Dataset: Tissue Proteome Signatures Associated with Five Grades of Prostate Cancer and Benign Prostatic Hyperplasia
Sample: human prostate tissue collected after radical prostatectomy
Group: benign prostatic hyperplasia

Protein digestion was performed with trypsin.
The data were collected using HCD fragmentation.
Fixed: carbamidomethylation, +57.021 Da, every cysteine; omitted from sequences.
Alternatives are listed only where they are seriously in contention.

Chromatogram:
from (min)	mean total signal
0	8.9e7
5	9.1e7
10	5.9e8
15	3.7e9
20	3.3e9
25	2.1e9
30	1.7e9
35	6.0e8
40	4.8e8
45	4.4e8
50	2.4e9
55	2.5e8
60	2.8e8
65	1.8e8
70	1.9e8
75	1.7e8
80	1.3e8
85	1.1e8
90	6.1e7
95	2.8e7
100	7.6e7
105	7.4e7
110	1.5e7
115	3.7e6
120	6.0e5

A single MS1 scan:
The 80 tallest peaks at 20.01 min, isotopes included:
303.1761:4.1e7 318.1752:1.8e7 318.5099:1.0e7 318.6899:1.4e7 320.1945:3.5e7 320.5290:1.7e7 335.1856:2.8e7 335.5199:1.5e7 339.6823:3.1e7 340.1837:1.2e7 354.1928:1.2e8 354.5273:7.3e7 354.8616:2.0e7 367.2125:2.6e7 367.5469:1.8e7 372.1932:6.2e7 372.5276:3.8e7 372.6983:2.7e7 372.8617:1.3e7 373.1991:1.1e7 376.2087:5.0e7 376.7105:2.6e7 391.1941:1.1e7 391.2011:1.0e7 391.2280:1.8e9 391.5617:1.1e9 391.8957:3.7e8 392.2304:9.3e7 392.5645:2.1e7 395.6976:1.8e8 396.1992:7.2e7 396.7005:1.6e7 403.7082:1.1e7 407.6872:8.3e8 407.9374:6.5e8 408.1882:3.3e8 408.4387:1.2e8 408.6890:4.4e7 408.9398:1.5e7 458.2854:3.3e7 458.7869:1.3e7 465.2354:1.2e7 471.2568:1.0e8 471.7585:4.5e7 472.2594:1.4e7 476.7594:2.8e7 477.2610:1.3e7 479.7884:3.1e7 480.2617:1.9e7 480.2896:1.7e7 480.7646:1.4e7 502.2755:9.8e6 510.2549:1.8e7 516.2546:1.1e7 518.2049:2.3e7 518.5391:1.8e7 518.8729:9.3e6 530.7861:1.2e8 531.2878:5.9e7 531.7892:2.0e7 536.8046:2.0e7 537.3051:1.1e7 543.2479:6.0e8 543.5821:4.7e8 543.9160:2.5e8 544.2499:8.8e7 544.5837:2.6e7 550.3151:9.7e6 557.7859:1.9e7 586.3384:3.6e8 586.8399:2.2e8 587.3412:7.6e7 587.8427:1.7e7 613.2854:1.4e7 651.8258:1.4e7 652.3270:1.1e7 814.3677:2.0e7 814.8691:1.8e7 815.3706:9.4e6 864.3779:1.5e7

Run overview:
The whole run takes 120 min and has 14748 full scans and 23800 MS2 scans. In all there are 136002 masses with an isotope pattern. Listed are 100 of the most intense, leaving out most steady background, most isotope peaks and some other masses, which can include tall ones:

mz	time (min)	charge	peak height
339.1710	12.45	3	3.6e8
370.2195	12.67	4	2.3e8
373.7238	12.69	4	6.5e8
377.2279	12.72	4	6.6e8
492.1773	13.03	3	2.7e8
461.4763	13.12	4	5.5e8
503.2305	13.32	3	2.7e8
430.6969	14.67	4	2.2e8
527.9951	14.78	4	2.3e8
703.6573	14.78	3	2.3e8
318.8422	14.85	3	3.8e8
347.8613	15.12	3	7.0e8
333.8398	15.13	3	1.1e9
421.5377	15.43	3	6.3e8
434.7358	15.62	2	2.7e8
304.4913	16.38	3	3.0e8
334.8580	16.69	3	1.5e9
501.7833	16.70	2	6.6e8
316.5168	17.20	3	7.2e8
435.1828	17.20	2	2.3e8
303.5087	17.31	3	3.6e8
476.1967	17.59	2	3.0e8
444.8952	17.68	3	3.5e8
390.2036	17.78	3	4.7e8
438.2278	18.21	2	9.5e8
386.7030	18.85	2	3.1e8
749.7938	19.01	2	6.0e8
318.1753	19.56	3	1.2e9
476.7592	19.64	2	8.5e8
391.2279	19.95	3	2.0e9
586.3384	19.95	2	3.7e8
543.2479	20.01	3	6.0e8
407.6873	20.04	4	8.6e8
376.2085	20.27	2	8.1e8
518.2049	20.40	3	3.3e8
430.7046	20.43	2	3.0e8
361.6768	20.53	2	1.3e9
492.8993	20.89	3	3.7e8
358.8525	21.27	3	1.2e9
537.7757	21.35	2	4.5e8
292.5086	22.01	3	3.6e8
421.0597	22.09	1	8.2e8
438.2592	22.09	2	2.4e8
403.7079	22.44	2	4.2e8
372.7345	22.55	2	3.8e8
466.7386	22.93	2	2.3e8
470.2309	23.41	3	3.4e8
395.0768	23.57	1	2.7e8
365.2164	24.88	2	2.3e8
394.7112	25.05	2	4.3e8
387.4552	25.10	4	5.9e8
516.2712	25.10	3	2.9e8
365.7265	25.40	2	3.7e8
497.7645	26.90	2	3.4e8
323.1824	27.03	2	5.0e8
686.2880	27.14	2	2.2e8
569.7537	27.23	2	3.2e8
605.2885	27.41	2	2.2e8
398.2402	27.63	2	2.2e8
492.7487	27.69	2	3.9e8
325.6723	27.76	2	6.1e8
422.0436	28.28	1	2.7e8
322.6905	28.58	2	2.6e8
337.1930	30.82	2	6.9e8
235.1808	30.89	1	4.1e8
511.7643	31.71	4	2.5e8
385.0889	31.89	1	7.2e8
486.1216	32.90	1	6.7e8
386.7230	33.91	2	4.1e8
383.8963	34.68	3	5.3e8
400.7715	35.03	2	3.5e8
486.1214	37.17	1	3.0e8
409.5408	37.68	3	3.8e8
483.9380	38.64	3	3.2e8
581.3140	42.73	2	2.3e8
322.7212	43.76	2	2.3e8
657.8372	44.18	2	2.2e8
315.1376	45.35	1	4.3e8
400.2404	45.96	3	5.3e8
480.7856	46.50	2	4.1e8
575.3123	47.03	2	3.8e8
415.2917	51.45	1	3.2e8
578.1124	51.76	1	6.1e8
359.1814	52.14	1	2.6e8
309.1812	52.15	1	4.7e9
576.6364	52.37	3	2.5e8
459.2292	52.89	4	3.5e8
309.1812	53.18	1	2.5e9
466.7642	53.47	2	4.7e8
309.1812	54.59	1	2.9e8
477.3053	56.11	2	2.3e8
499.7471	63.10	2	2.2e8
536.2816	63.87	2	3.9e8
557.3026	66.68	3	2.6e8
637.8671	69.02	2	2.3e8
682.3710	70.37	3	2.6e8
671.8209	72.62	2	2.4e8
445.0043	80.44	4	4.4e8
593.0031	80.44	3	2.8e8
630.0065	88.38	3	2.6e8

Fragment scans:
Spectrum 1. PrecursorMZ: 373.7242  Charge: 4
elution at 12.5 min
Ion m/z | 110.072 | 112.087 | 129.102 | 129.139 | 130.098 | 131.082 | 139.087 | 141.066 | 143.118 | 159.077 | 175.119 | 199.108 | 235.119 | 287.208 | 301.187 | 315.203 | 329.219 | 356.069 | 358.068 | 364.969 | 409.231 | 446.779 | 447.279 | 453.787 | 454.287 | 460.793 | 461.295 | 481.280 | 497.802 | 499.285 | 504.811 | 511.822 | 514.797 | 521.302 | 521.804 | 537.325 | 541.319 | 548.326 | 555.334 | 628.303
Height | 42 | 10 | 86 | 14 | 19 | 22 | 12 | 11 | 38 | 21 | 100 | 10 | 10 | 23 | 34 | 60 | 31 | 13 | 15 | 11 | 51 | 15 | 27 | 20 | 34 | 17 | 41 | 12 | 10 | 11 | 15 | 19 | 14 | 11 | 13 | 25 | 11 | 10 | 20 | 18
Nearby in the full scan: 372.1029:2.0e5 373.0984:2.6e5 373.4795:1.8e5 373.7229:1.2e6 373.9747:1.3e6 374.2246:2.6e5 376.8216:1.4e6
Peptide call: KSAPSTGGVK[Trimethyl]KPHR
Match confidence: unlikely, 35%
Source protein: Histone H3.3 (H3-3A, P84243), if the peptide is right
Identified fragments:
110.072  immonium H
112.087  immonium R-NH3
175.119  y1
199.108  b2-NH3
409.231  y3
460.793  y8²⁺
537.325  y4

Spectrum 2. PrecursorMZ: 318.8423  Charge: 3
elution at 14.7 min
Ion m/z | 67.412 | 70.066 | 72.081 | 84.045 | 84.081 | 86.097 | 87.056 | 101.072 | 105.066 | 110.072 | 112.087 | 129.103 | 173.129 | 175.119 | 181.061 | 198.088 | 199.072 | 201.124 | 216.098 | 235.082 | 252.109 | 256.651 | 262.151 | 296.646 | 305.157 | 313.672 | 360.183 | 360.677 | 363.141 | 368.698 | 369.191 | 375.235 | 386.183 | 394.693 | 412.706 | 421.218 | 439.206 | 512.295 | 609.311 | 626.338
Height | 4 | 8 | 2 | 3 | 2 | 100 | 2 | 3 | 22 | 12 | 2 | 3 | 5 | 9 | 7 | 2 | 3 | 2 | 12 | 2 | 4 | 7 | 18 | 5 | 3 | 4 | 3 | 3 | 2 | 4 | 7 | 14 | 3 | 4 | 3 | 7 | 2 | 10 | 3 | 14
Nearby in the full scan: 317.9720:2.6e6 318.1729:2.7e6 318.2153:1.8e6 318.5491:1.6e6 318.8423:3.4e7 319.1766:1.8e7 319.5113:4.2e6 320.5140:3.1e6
Peptide call: LSQNHISR
Match confidence: confident, 99%
Source protein: Prolargin (PRELP, P51888)
Identified fragments:
84.045  immonium Q-NH3
86.097  immonium L/I
87.056  immonium N
101.072  immonium Q
110.072  immonium H
112.087  immonium R-NH3
173.129  a2
175.119  y1
198.088  internal SQ-H2O
201.124  b2
216.098  internal SQ
252.109  internal NH
256.651  y4²⁺
262.151  y2
305.157  y5-NH3²⁺
313.672  y5²⁺
368.698  y6-H2O²⁺
369.191  y6-NH3²⁺
375.235  y3
412.706  y7-NH3²⁺
421.218  y7²⁺
512.295  y4
609.311  y5-NH3
626.338  y5

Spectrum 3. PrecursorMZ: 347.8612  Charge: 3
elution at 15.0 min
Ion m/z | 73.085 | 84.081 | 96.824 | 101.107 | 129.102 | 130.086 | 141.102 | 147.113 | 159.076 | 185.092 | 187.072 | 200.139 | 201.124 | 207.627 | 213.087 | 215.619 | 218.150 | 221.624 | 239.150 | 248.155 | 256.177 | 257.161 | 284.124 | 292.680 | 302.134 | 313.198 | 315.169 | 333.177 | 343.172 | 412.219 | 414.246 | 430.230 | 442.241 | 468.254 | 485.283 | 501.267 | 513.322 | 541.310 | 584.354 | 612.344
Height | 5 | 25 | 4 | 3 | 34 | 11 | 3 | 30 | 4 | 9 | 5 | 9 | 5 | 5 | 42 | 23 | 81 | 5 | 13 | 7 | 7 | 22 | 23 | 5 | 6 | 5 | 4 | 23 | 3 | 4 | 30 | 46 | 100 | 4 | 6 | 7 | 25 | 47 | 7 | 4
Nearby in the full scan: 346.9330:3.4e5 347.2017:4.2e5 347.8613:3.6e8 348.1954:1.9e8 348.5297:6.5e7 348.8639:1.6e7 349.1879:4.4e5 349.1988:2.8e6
Peptide call: VRGEVAPDAK
Match confidence: confident, 99%
Source protein: Galectin-1 (LGALS1, P09382)
Identified fragments:
84.081  immonium K-NH3
101.107  immonium K
129.102  y1-H2O
130.086  y1-NH3
147.113  y1
159.076  internal GE-CO
185.092  internal PD-CO
187.072  internal GE
200.139  y2-H2O
201.124  y2-NH3
213.087  internal PD
215.619  y4²⁺
218.150  y2
221.624  b4²⁺
239.150  b2-NH3
256.177  b2
284.124  internal APD
313.198  b3
315.169  y3-H2O
333.177  y3
343.172  internal RGE
412.219  y4-H2O
414.246  a4
430.230  y4
442.241  b4
501.267  y5
541.310  b5
584.354  a6
612.344  b6

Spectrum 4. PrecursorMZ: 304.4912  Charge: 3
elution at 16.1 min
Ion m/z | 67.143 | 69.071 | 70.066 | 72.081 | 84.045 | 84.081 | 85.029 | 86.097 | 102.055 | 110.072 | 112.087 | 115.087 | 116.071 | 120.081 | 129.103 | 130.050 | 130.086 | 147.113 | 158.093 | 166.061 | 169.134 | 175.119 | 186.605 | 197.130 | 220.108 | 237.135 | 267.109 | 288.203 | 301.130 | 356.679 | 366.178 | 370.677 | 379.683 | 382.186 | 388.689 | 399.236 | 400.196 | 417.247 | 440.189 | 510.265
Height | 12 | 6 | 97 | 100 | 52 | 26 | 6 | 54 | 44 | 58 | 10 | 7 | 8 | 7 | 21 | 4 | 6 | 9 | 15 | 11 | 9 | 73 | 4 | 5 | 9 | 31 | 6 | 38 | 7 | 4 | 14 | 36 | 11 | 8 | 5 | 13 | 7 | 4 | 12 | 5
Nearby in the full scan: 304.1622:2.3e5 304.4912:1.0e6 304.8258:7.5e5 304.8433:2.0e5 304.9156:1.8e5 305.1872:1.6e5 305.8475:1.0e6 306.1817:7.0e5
Peptide call: VHEEEIR
Match confidence: probable, 95%
Source protein: Desmin (DES, P17661)
Identified fragments:
72.081  immonium V
84.045  immonium E-H2O
86.097  immonium L/I
102.055  immonium E
110.072  immonium H
112.087  immonium R-NH3
158.093  y1-NH3
175.119  y1
237.135  b2
267.109  internal HE
288.203  y2
366.178  b3
399.236  y3-H2O
417.247  y3

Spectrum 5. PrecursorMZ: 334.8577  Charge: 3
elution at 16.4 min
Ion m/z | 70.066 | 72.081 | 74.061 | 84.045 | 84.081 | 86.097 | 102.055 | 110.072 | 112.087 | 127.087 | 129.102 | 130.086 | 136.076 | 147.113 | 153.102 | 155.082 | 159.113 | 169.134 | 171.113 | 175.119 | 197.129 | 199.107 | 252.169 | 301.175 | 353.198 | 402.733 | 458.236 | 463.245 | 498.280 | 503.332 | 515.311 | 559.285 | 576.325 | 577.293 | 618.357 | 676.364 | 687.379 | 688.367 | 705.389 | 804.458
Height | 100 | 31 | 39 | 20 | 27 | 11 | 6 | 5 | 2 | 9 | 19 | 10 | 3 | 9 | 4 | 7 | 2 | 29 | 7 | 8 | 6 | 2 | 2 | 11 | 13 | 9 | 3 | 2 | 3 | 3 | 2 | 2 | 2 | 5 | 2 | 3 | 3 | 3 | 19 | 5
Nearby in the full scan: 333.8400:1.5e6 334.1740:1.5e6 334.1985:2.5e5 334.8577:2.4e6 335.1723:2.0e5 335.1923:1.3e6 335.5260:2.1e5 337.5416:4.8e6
Peptide call: TPVSDRVTK
Match confidence: confident, 99%
Source protein: Albumin (ALB, P02768)
Identified fragments:
70.066  immonium P
72.081  immonium V
74.061  y1²⁺
84.081  immonium K-NH3
112.087  immonium R-NH3
129.102  y1-H2O
130.086  y1-NH3
147.113  y1
169.134  internal PV-CO
171.113  a2
197.129  internal PV
199.107  b2
252.169  y4²⁺
301.175  y8³⁺
353.198  y6²⁺
402.733  y7²⁺
458.236  internal VSDR
503.332  y4
618.357  y5
687.379  y6-H2O
688.367  y6-NH3
705.389  y6
804.458  y7

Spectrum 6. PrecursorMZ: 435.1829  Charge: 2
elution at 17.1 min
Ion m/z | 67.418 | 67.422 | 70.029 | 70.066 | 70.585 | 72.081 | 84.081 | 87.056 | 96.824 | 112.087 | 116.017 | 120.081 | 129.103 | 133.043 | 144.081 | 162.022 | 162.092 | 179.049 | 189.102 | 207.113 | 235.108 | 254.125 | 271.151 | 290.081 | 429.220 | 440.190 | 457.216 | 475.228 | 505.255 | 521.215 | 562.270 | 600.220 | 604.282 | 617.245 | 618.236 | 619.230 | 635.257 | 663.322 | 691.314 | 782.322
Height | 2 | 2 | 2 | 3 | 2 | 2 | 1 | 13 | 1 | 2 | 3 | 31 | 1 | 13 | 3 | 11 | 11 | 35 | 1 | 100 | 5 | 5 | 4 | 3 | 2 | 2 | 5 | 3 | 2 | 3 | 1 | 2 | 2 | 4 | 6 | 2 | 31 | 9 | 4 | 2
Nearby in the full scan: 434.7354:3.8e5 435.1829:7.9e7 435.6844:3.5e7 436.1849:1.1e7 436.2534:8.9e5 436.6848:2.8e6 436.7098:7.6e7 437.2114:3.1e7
Peptide call: SFNRGEC
Match confidence: confident, 99%
Source protein: Immunoglobulin kappa constant (IGKC, P01834) (or a close relative)
Identified fragments:
87.056  immonium N
112.087  immonium R-NH3
120.081  immonium F
133.043  immonium C(cam)
179.049  y1
207.113  a2
235.108  b2
271.151  internal NR
290.081  y2-H2O
457.216  internal NRGE
505.255  b4
521.215  y4
562.270  b5
617.245  y5-H2O
618.236  y5-NH3
635.257  y5
663.322  a6
691.314  b6
782.322  y6

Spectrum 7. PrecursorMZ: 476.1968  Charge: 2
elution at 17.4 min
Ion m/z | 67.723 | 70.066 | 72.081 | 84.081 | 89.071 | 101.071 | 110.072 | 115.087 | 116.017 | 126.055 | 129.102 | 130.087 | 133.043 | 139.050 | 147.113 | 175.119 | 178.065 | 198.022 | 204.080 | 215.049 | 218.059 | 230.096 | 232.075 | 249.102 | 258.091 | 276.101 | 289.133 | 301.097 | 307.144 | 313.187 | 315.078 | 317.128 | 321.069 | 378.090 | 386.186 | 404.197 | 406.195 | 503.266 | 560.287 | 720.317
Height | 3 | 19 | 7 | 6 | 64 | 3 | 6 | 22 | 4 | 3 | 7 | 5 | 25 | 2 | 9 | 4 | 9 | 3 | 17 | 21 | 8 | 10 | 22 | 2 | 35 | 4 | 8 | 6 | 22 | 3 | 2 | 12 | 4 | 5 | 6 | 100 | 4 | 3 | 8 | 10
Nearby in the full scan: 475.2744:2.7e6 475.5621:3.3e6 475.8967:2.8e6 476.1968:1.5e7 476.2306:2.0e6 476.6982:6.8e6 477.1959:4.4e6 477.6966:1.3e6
Peptide call: ACCGVPCK
Match confidence: confident, 99%
Source protein: Collagen alpha-3(VI) chain (COL6A3, P12111)
Identified fragments:
70.066  immonium P
72.081  immonium V
84.081  immonium K-NH3
129.102  y1-H2O
130.087  y1-NH3
133.043  immonium C(cam)
147.113  y1
204.080  a2
218.059  internal CG
230.096  internal PC-CO
232.075  b2
258.091  internal PC
289.133  y2-H2O
307.144  y2
317.128  internal CGV
321.069  internal CC
378.090  internal CCG
386.186  y3-H2O
404.197  y3
503.266  y4
560.287  y5
720.317  y6

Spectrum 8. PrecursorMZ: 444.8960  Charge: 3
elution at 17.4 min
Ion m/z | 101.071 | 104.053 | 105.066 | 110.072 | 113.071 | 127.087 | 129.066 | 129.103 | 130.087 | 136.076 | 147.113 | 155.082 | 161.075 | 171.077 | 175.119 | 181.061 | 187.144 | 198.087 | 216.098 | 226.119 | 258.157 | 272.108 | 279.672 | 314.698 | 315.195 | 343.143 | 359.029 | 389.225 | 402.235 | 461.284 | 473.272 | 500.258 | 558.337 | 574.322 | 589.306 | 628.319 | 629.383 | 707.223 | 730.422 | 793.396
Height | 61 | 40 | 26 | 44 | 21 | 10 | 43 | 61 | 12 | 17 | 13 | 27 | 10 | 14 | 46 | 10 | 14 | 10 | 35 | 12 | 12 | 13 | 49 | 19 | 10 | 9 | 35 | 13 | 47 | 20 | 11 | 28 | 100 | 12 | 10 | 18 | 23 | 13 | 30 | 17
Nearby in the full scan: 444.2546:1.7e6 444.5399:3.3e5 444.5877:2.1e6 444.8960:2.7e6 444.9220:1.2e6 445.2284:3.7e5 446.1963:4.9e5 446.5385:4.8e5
Peptide call: GASQAGMTAPGTKR
Match confidence: confident, 99%
Source protein: Calponin-1 (CNN1, P51911)
Identified fragments:
101.071  a2
104.053  immonium M
127.087  internal PG-CO
129.066  b2
155.082  internal PG
175.119  y1
198.087  b3-H2O
216.098  b3
226.119  internal APG
279.672  y5²⁺
461.284  y4
558.337  y5
730.422  y7

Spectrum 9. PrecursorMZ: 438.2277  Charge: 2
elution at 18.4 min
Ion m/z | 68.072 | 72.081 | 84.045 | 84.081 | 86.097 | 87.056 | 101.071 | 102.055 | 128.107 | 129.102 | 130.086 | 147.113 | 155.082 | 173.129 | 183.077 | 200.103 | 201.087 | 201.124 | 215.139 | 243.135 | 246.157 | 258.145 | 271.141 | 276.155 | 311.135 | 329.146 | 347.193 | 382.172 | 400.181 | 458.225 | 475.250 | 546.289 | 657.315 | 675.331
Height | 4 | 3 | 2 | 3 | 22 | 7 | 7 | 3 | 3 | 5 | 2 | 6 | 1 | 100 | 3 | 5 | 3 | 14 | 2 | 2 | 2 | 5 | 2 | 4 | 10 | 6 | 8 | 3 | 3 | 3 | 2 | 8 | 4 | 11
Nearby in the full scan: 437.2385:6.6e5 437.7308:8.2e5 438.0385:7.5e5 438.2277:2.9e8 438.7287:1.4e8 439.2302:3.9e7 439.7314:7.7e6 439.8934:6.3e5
Peptide call: SLEAQAEK
Match confidence: confident, 99%
Source protein: Tropomyosin alpha-1 chain (TPM1, P09493) (or a close relative)
Identified fragments:
84.045  immonium E-H2O
84.081  immonium K-NH3
86.097  immonium L/I
101.071  immonium Q
102.055  immonium E
129.102  y1-H2O
130.086  y1-NH3
147.113  y1
173.129  a2
183.077  internal EA-H2O
200.103  internal AQ
201.087  internal EA
201.124  b2
215.139  internal LE-CO
243.135  internal LE
258.145  y2-H2O
271.141  internal AQA
276.155  y2
311.135  internal EAQ-H2O
329.146  internal EAQ
347.193  y3
400.181  internal EAQA
458.225  y4-NH3
475.250  y4
546.289  y5
657.315  y6-H2O
675.331  y6

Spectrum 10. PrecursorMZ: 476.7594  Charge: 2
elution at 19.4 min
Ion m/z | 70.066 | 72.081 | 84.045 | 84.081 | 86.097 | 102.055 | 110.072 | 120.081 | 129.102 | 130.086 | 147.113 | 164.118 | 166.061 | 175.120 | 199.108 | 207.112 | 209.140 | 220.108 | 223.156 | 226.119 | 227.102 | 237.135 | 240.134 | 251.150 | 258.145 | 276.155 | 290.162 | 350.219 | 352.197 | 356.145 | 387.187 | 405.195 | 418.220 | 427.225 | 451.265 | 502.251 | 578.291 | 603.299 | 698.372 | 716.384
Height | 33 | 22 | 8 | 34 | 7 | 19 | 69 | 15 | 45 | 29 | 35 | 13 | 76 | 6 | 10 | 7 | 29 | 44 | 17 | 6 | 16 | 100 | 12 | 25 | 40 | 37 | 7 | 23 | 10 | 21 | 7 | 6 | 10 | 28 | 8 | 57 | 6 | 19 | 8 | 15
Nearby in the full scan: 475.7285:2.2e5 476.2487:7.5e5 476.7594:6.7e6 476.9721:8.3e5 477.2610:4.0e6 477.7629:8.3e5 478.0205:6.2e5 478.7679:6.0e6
Peptide call: VHLTPEEK
Match confidence: confident, 99%
Source protein: Hemoglobin subunit beta (HBB, P68871) (or a close relative)
Identified fragments:
70.066  immonium P
72.081  immonium V
84.045  immonium E-H2O
84.081  immonium K-NH3
86.097  immonium L/I
102.055  immonium E
110.072  immonium H
129.102  y1-H2O
130.086  y1-NH3
147.113  y1
199.108  internal TP
209.140  a2
223.156  internal HL-CO
227.102  internal PE
237.135  b2
251.150  internal HL
258.145  y2-H2O
276.155  y2
350.219  b3
352.197  internal HLT
356.145  internal PEE
387.187  y3-H2O
405.195  y3
418.220  y7-H2O²⁺
427.225  y7²⁺
451.265  b4
502.251  y4
603.299  y5
698.372  y6-H2O
716.384  y6

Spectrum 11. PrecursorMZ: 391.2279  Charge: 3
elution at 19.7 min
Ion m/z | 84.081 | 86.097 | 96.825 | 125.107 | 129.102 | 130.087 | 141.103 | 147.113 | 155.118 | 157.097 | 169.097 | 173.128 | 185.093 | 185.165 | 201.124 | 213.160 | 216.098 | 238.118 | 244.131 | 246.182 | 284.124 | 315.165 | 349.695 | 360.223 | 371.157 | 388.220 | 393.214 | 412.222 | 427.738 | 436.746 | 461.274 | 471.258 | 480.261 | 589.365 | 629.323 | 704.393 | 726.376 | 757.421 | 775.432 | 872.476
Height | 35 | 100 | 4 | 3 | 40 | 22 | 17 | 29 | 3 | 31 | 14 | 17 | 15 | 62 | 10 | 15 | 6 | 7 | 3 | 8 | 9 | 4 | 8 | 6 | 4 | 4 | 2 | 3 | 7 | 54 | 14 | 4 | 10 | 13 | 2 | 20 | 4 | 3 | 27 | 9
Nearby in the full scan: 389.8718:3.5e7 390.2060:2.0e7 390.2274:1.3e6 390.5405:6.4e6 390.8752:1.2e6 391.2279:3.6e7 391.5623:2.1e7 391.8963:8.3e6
Peptide call: VLSPADKTNVK
Match confidence: confident, 99%
Source protein: Hemoglobin subunit alpha (HBA1, P69905) (or a close relative)
Identified fragments:
84.081  immonium K-NH3
86.097  immonium L/I
129.102  y1-H2O
130.087  y1-NH3
141.103  internal PA-CO
147.113  y1
157.097  internal SP-CO
169.097  internal PA
173.128  internal LS-CO
185.093  internal SP
185.165  a2
201.124  internal LS
213.160  b2
216.098  internal TN
244.131  internal DK
246.182  y2
284.124  internal PAD
315.165  internal ADK
360.223  y3
371.157  internal SPAD
388.220  y7²⁺
412.222  internal PADK
427.738  y8-H2O²⁺
436.746  y8²⁺
461.274  y4
471.258  y9-H2O²⁺
480.261  y9²⁺
589.365  y5
704.393  y6
757.421  y7-H2O
775.432  y7
872.476  y8

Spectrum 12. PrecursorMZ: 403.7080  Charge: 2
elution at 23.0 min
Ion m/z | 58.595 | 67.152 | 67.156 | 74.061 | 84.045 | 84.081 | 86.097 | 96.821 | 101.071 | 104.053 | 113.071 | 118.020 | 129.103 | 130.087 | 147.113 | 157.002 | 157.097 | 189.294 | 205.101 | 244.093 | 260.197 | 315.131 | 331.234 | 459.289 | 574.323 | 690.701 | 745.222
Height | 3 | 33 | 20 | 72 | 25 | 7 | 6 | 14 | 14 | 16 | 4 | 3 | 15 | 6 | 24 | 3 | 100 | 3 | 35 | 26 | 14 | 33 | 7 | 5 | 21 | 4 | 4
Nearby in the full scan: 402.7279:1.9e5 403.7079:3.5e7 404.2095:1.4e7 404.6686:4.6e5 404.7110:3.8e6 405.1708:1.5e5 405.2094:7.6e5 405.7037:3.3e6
Peptide call: TMDQALK
Match confidence: confident, 98%
Source protein: Isoform 2 of Tropomyosin beta chain (TPM2, P07951-2) (or a close relative)
Identified fragments:
74.061  a1
84.045  immonium Q-NH3
84.081  immonium K-NH3
86.097  immonium L/I
101.071  immonium Q
104.053  immonium M
129.103  y1-H2O
130.087  y1-NH3
147.113  y1
205.101  a2
260.197  y2
315.131  internal DQA
331.234  y3
459.289  y4
574.323  y5

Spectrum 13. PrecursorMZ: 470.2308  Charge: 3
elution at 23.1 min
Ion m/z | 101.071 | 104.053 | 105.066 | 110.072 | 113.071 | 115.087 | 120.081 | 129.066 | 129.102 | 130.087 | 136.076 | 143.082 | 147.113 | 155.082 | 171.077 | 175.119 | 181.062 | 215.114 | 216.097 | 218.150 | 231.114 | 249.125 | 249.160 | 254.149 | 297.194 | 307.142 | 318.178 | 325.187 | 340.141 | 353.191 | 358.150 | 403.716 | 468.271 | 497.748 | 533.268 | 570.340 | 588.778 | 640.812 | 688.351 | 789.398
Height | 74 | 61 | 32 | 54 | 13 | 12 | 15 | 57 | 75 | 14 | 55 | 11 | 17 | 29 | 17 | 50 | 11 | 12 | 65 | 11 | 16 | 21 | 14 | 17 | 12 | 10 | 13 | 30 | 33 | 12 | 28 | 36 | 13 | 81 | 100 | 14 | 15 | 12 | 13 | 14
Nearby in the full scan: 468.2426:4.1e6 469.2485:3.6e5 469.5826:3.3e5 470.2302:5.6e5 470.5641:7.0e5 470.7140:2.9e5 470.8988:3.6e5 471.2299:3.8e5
Peptide call: GASQAGMTGYGRPR
Match confidence: confident, 99%
Source protein: Transgelin (TAGLN, Q01995)
Identified fragments:
101.071  a2
104.053  immonium M
129.066  b2
136.076  immonium Y
175.119  y1
216.097  b3
353.191  y6²⁺
403.716  y7²⁺
468.271  y4-NH3
497.748  y9²⁺
533.268  y10²⁺
588.778  y11-NH3²⁺
640.812  y12²⁺
688.351  y6-NH3
789.398  y7-NH3

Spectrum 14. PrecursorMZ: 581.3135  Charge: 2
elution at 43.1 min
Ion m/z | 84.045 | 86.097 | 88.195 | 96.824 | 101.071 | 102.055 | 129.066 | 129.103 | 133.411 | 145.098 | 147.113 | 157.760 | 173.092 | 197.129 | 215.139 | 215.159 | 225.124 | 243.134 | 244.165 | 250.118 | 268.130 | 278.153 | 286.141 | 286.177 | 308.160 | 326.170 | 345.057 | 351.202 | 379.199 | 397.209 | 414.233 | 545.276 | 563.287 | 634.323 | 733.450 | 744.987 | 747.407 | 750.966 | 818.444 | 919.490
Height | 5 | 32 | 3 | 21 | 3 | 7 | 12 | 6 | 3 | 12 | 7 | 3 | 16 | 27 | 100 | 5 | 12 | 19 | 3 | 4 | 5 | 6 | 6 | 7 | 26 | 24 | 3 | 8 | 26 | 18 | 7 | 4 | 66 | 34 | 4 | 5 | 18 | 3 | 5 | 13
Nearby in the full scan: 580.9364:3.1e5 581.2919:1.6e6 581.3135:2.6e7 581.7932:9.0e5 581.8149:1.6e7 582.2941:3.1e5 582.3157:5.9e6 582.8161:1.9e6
Peptide call: EITALAPSTMK
Match confidence: confident, 99%
Source protein: Actin, aortic smooth muscle (ACTA2, P62736) (or a close relative)
Identified fragments:
84.045  immonium E-H2O
86.097  immonium L/I
102.055  a1
129.103  y1-H2O
145.098  internal TA-CO
147.113  y1
173.092  internal TA
215.139  a2
225.124  b2-H2O
243.134  b2
268.130  internal PST-H2O
278.153  y2
286.141  internal PST
286.177  internal ITA
326.170  b3-H2O
379.199  y3
397.209  b4-H2O
545.276  y5-H2O
563.287  y5
634.323  y6
747.407  y7
818.444  y8
919.490  y9

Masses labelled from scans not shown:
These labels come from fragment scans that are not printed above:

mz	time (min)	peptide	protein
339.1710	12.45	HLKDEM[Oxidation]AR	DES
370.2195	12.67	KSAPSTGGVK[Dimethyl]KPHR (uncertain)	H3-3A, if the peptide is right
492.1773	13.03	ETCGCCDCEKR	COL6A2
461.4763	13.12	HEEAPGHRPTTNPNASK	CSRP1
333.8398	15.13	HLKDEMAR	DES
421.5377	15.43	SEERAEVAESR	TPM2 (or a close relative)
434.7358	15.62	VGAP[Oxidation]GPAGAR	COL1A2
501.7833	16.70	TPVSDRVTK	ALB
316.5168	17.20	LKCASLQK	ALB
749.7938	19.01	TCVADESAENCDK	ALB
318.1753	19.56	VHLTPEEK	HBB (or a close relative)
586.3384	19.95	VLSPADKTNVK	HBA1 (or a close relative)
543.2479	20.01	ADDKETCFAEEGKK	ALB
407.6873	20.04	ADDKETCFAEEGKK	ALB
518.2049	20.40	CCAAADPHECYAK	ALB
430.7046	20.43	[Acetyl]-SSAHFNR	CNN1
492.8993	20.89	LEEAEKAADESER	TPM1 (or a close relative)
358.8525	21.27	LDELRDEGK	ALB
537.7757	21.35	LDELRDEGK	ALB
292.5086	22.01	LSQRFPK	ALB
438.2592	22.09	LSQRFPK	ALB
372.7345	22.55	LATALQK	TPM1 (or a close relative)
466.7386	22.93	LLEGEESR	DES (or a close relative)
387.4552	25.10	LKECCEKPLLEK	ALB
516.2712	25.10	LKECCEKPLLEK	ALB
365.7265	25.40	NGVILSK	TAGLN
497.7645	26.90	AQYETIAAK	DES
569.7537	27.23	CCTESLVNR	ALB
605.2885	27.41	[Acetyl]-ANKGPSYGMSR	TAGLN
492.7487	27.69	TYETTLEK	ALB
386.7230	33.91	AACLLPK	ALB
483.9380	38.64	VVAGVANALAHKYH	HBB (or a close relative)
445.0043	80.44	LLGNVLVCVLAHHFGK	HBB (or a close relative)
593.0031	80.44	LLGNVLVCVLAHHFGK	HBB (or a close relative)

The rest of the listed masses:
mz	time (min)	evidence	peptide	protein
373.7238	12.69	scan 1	KSAPSTGGVK[Trimethyl]KPHR (only a guess)	H3-3A, if the peptide is right
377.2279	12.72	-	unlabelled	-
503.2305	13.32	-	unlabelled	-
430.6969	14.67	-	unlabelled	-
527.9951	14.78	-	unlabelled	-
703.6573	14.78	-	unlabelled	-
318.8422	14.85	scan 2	LSQNHISR	PRELP
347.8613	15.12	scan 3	VRGEVAPDAK	LGALS1
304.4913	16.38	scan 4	VHEEEIR	DES
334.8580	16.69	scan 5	TPVSDRVTK	ALB
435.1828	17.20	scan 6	SFNRGEC	IGKC (or a close relative)
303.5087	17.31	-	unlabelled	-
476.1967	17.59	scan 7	ACCGVPCK	COL6A3
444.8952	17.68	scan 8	GASQAGMTAPGTKR	CNN1
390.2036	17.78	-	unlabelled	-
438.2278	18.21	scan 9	SLEAQAEK	TPM1 (or a close relative)
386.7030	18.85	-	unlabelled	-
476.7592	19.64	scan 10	VHLTPEEK	HBB (or a close relative)
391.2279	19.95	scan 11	VLSPADKTNVK	HBA1 (or a close relative)
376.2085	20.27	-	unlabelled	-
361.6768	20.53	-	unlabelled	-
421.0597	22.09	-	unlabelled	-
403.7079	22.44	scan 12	TMDQALK	TPM2 (or a close relative)
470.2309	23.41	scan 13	GASQAGMTGYGRPR	TAGLN
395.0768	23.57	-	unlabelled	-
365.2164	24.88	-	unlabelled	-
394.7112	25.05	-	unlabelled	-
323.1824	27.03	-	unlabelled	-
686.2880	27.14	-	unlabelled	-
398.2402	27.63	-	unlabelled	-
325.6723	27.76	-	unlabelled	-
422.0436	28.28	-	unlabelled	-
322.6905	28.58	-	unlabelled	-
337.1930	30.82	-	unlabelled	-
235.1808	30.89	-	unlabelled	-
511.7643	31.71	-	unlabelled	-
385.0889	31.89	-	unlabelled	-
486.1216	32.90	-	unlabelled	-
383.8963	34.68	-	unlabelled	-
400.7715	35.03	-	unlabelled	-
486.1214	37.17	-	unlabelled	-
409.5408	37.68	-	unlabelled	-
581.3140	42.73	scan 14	EITALAPSTMK	ACTA2 (or a close relative)
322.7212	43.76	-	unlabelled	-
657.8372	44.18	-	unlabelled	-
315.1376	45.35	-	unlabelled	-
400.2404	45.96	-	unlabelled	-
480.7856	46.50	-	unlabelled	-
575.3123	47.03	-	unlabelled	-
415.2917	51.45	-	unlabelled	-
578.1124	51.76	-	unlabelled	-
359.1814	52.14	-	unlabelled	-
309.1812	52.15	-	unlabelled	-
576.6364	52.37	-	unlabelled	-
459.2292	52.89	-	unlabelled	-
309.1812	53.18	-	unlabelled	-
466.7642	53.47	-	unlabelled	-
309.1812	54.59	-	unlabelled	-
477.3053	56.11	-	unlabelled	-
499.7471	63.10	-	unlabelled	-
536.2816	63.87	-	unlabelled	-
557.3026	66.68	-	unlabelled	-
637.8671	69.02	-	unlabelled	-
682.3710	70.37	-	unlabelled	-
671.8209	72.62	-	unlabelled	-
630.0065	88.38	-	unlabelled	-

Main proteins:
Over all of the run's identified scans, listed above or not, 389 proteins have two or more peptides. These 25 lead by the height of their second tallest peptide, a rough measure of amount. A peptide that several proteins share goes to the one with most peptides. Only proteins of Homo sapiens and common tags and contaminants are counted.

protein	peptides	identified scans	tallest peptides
Albumin (ALB, P02768)	72	157	1.5e9 8.6e8 7.3e8
Actin, aortic smooth muscle (ACTA2, P62736) (or a close relative)	27	59	1.1e9 5.1e8 4.5e8
Isoform 2 of Tropomyosin beta chain (TPM2, P07951-2) (or a close relative)	3	7	6.3e8 4.2e8 2.3e6
Hemoglobin subunit alpha (HBA1, P69905)	13	28	2.0e9 4.0e8 6.2e7
Tropomyosin alpha-1 chain (TPM1, P09493)	40	58	9.5e8 3.8e8 3.7e8
Desmin (DES, P17661)	46	77	1.1e9 3.4e8 3.0e8
Transgelin (TAGLN, Q01995)	19	37	3.7e8 3.4e8 3.2e8
Hemoglobin subunit beta (HBB, P68871)	21	39	1.2e9 3.2e8 2.8e8
Calponin-1 (CNN1, P51911)	23	44	3.5e8 3.0e8 7.1e7
Collagen alpha-2(I) chain (COL1A2, P08123)	16	21	2.7e8 1.8e8 1.3e8
Collagen alpha-3(VI) chain (COL6A3, P12111)	72	87	3.0e8 1.5e8 1.1e8
Tropomyosin beta chain (TPM2, P07951)	13	23	2.1e8 1.5e8 1.2e8
Collagen alpha-1(I) chain (COL1A1, P02452)	17	29	1.6e8 1.4e8 6.2e7
Filamin-A (FLNA, P21333)	47	60	1.7e8 1.2e8 1.0e8
Collagen alpha-1(VI) chain (COL6A1, P12109)	25	33	1.2e8 1.1e8 7.7e7
Histone H3.3 (H3-3A, P84243)	7	15	6.5e8 1.1e8 1.8e7
Vimentin (VIM, P08670)	22	30	1.1e8 1.0e8 8.5e7
Decorin (DCN, P07585)	10	13	1.4e8 9.2e7 8.1e6
Histone H2B type F-S (H2BC12L, P57053)	7	14	3.6e8 8.0e7 6.6e6
Collagen alpha-1(XIV) chain (COL14A1, Q05707)	24	29	1.3e8 7.7e7 2.4e7
Caldesmon (CALD1, Q05682)	35	43	7.3e7 7.0e7 6.3e7
Collagen alpha-2(VI) chain (COL6A2, P12110)	17	23	2.7e8 6.6e7 5.6e7
Heterogeneous nuclear ribonucleoproteins A2/B1 (HNRNPA2B1, P22626)	7	15	6.7e7 6.6e7 2.2e7
Actin, cytoplasmic 2 (ACTG1, P63261) (or a close relative)	9	10	1.4e8 5.8e7 6.0e6
Myosin-11 (MYH11, P35749)	49	61	7.6e7 5.7e7 2.8e7

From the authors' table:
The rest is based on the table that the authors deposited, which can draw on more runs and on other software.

Proteome of human benign prostatic hyperplasia tissue [1-212 of 638]

Prostate tissue from men with benign prostatic hyperplasia, a non-cancerous enlargement of the gland common in older men, was collected fresh after surgery, lysed and profiled by label-free LC-MS/MS. Hyperplastic prostate consists of glandular epithelium embedded in an abundant fibromuscular stroma rich in smooth muscle cells and collagen.

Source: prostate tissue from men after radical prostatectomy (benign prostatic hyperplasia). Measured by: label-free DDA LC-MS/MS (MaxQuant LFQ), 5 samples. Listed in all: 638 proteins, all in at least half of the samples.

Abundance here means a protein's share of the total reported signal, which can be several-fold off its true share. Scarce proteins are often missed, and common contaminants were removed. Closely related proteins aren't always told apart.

- ALB	23%
- ACTC1/ACTA1	9.6%
- HBB	6.9%
- HBA1	5.9%
- DES	3.4%
- COL6A3	2.4%
- TAGLN	2.2%
- FLNA	2.1%
- H2BC4/H2BC12/H2BC14/…	1.6%
- TPM1	1.6%
- CALD1	1.4%
- CNN1	1.4%
- VIM	1.4%
- MYH11	1.3%
- COL6A2	1%
- KLK3	0.99%
- CSRP1	0.9%
- COL6A1	0.76%
- IGHG1	0.76%
- H4C1	0.69%
- ACTG1	0.62%
- HSPA1B/HSPA1A	0.57%
- TF	0.56%
- HSPG2	0.49%
- LGALS1	0.49%
- COL1A2	0.49%
- TLN1	0.48%
- APOA1	0.46%
- TPM2	0.45%
- IGLC3/IGLC2	0.45%
- DCN	0.45%
- CKB	0.42%
- GAPDH	0.41%
- HNRNPA2B1	0.38%
- LMNA	0.36%
- HSPB1	0.34%
- COL14A1	0.34%
- MYL6	0.34%
- ALDOA	0.34%
- TPI1	0.34%
- ACP3	0.33%
- KRT8	0.33%
- PFN1	0.32%
- VCL	0.31%
- SERPINA1	0.3%
- H3-3A/H3-4	0.3%
- HP	0.29%
- PGK1	0.28%
- H2AC14/H2AC12/H2AJ/…	0.25%
- ACTN1	0.23%
- SYNM	0.23%
- DSTN	0.23%
- MYLK	0.22%
- MSN	0.22%
- COL1A1	0.21%
- MYL9	0.21%
- SOD1	0.2%
- LUM	0.2%
- PRDX1	0.19%
- TUBB4B	0.19%
- YWHAZ	0.19%
- ANXA5	0.18%
- HSPA8	0.18%
- PLEC	0.17%
- PDIA3	0.16%
- HNRNPA1/HNRNPA1L2	0.16%
- PKM	0.16%
- EEF1A1P5/EEF1A1	0.16%
- HMGB1/HMGB1P1	0.15%
- GSN	0.15%
- MDH1	0.15%
- ENO1	0.14%
- HSP90B1	0.14%
- PARK7	0.14%
- IGKC	0.14%
- MYH9	0.14%
- C3	0.14%
- HSPB6	0.14%
- PRDX2	0.14%
- ANXA2/ANXA2P2	0.13%
- PEBP1	0.13%
- LAMC1	0.12%
- CALM3/CALM2/CALM1	0.12%
- IDH1	0.12%
- AZGP1	0.12%
- ANXA1	0.12%
- S100A11	0.12%
- LMNB2	0.12%
- S100A4	0.12%
- PRELP	0.11%
- PGAM1	0.11%
- HSP90AA1	0.11%
- PYGB	0.11%
- LAMB2	0.1%
- LASP1	0.1%
- HSPD1	0.1%
- ANXA6	0.1%
- IGHA1	0.1%
- FGA	0.1%
- H1-0	0.1%
- TUBA1B	0.096%
- TGFBI	0.096%
- SORD	0.094%
- FLNC	0.092%
- BGN	0.092%
- VCP	0.091%
- HNRNPA3	0.091%
- S100A6	0.091%
- DPYSL3	0.088%
- CFL1	0.087%
- FGG	0.086%
- APOH	0.085%
- GC	0.084%
- P4HB	0.084%
- VWA1	0.083%
- B2M	0.083%, detected in 4 of 5
- TPM4	0.082%
- SYNPO2	0.082%
- PALLD	0.08%
- KRT18	0.08%
- OGN	0.079%
- WDR1	0.079%
- ATP5F1A	0.078%
- MT1X/MT2A/MT1G/…	0.078%
- GNB2/GNB4	0.077%
- EMILIN1	0.077%
- PTMS	0.075%
- CAP1	0.075%
- PPIA	0.074%
- PRKCSH	0.073%
- ACTN4	0.07%
- SORBS1	0.07%
- IGHG4	0.069%
- IGHG3	0.068%
- LMOD1	0.068%
- HNRNPC	0.068%
- MIF	0.066%
- YWHAG	0.065%
- NPM1	0.065%
- SRSF2	0.063%
- CRYAB	0.062%
- MDH2	0.062%
- HNRNPM	0.062%
- MSMB	0.061%, detected in 4 of 5
- AHNAK	0.061%
- LDHB	0.061%
- SFN	0.061%
- IGHG2	0.06%
- HSP90AB1	0.06%
- A2M	0.06%
- SMTN	0.057%
- EEF2	0.056%
- NID2	0.056%
- TPT1	0.055%
- IGKV3D-7/IGKV3-15	0.054%
- RSU1	0.054%
- CFB	0.054%
- HNRNPD	0.053%
- EZR	0.052%
- ATP5F1B	0.052%
- HSPA5	0.051%
- SEPTIN7	0.051%
- TKT	0.051%
- ORM1	0.05%
- TXN	0.05%
- LGALS3BP	0.049%
- PTMA	0.049%
- HNRNPL	0.049%
- NID1	0.049%
- KNG1	0.048%
- RPS10	0.048%
- HMGN2	0.048%
- FBN1	0.047%
- FHL1	0.046%
- UBA1	0.045%
- TNC	0.045%
- C4B	0.045%
- CP	0.045%
- LPP	0.045%
- TALDO1	0.044%
- LTF	0.044%, detected in 4 of 5
- MAP4	0.044%
- GLOD4	0.043%
- HPX	0.043%
- APOA2	0.042%, detected in 3 of 5
- TNS1	0.042%
- RBMX	0.042%
- LAMA5	0.041%
- FN1	0.041%
- VTN	0.041%
- CBR1	0.041%
- TUBB	0.041%
- CCT2	0.04%
- EHD2	0.039%
- CALR	0.039%
- OLFML1	0.036%
- ANXA7	0.036%
- CORO1C	0.036%
- TGM2	0.036%
- UQCRC2	0.035%
- ACTA2	0.035%, detected in 3 of 5
- PPIB	0.034%
- SPTAN1	0.034%
- FLNB	0.034%
- PDIA6	0.034%
- RPS3A	0.034%
- FBLN1	0.034%
- SFPQ	0.034%
- GPI	0.033%
- ALDH9A1	0.033%
- HNRNPU	0.033%
- RPS15	0.033%, detected in 4 of 5

Smooth muscle proteins (desmin, transgelin, calponin-1, caldesmon, myosin-11, tropomyosin) and collagen VI chains rank high, reflecting the fibromuscular stroma. Prostate-specific antigen (KLK3) and prostatic acid phosphatase (ACP3) mark the secretory epithelium. Albumin, haemoglobin and immunoglobulins are prominent because the tissue retains blood and interstitial fluid.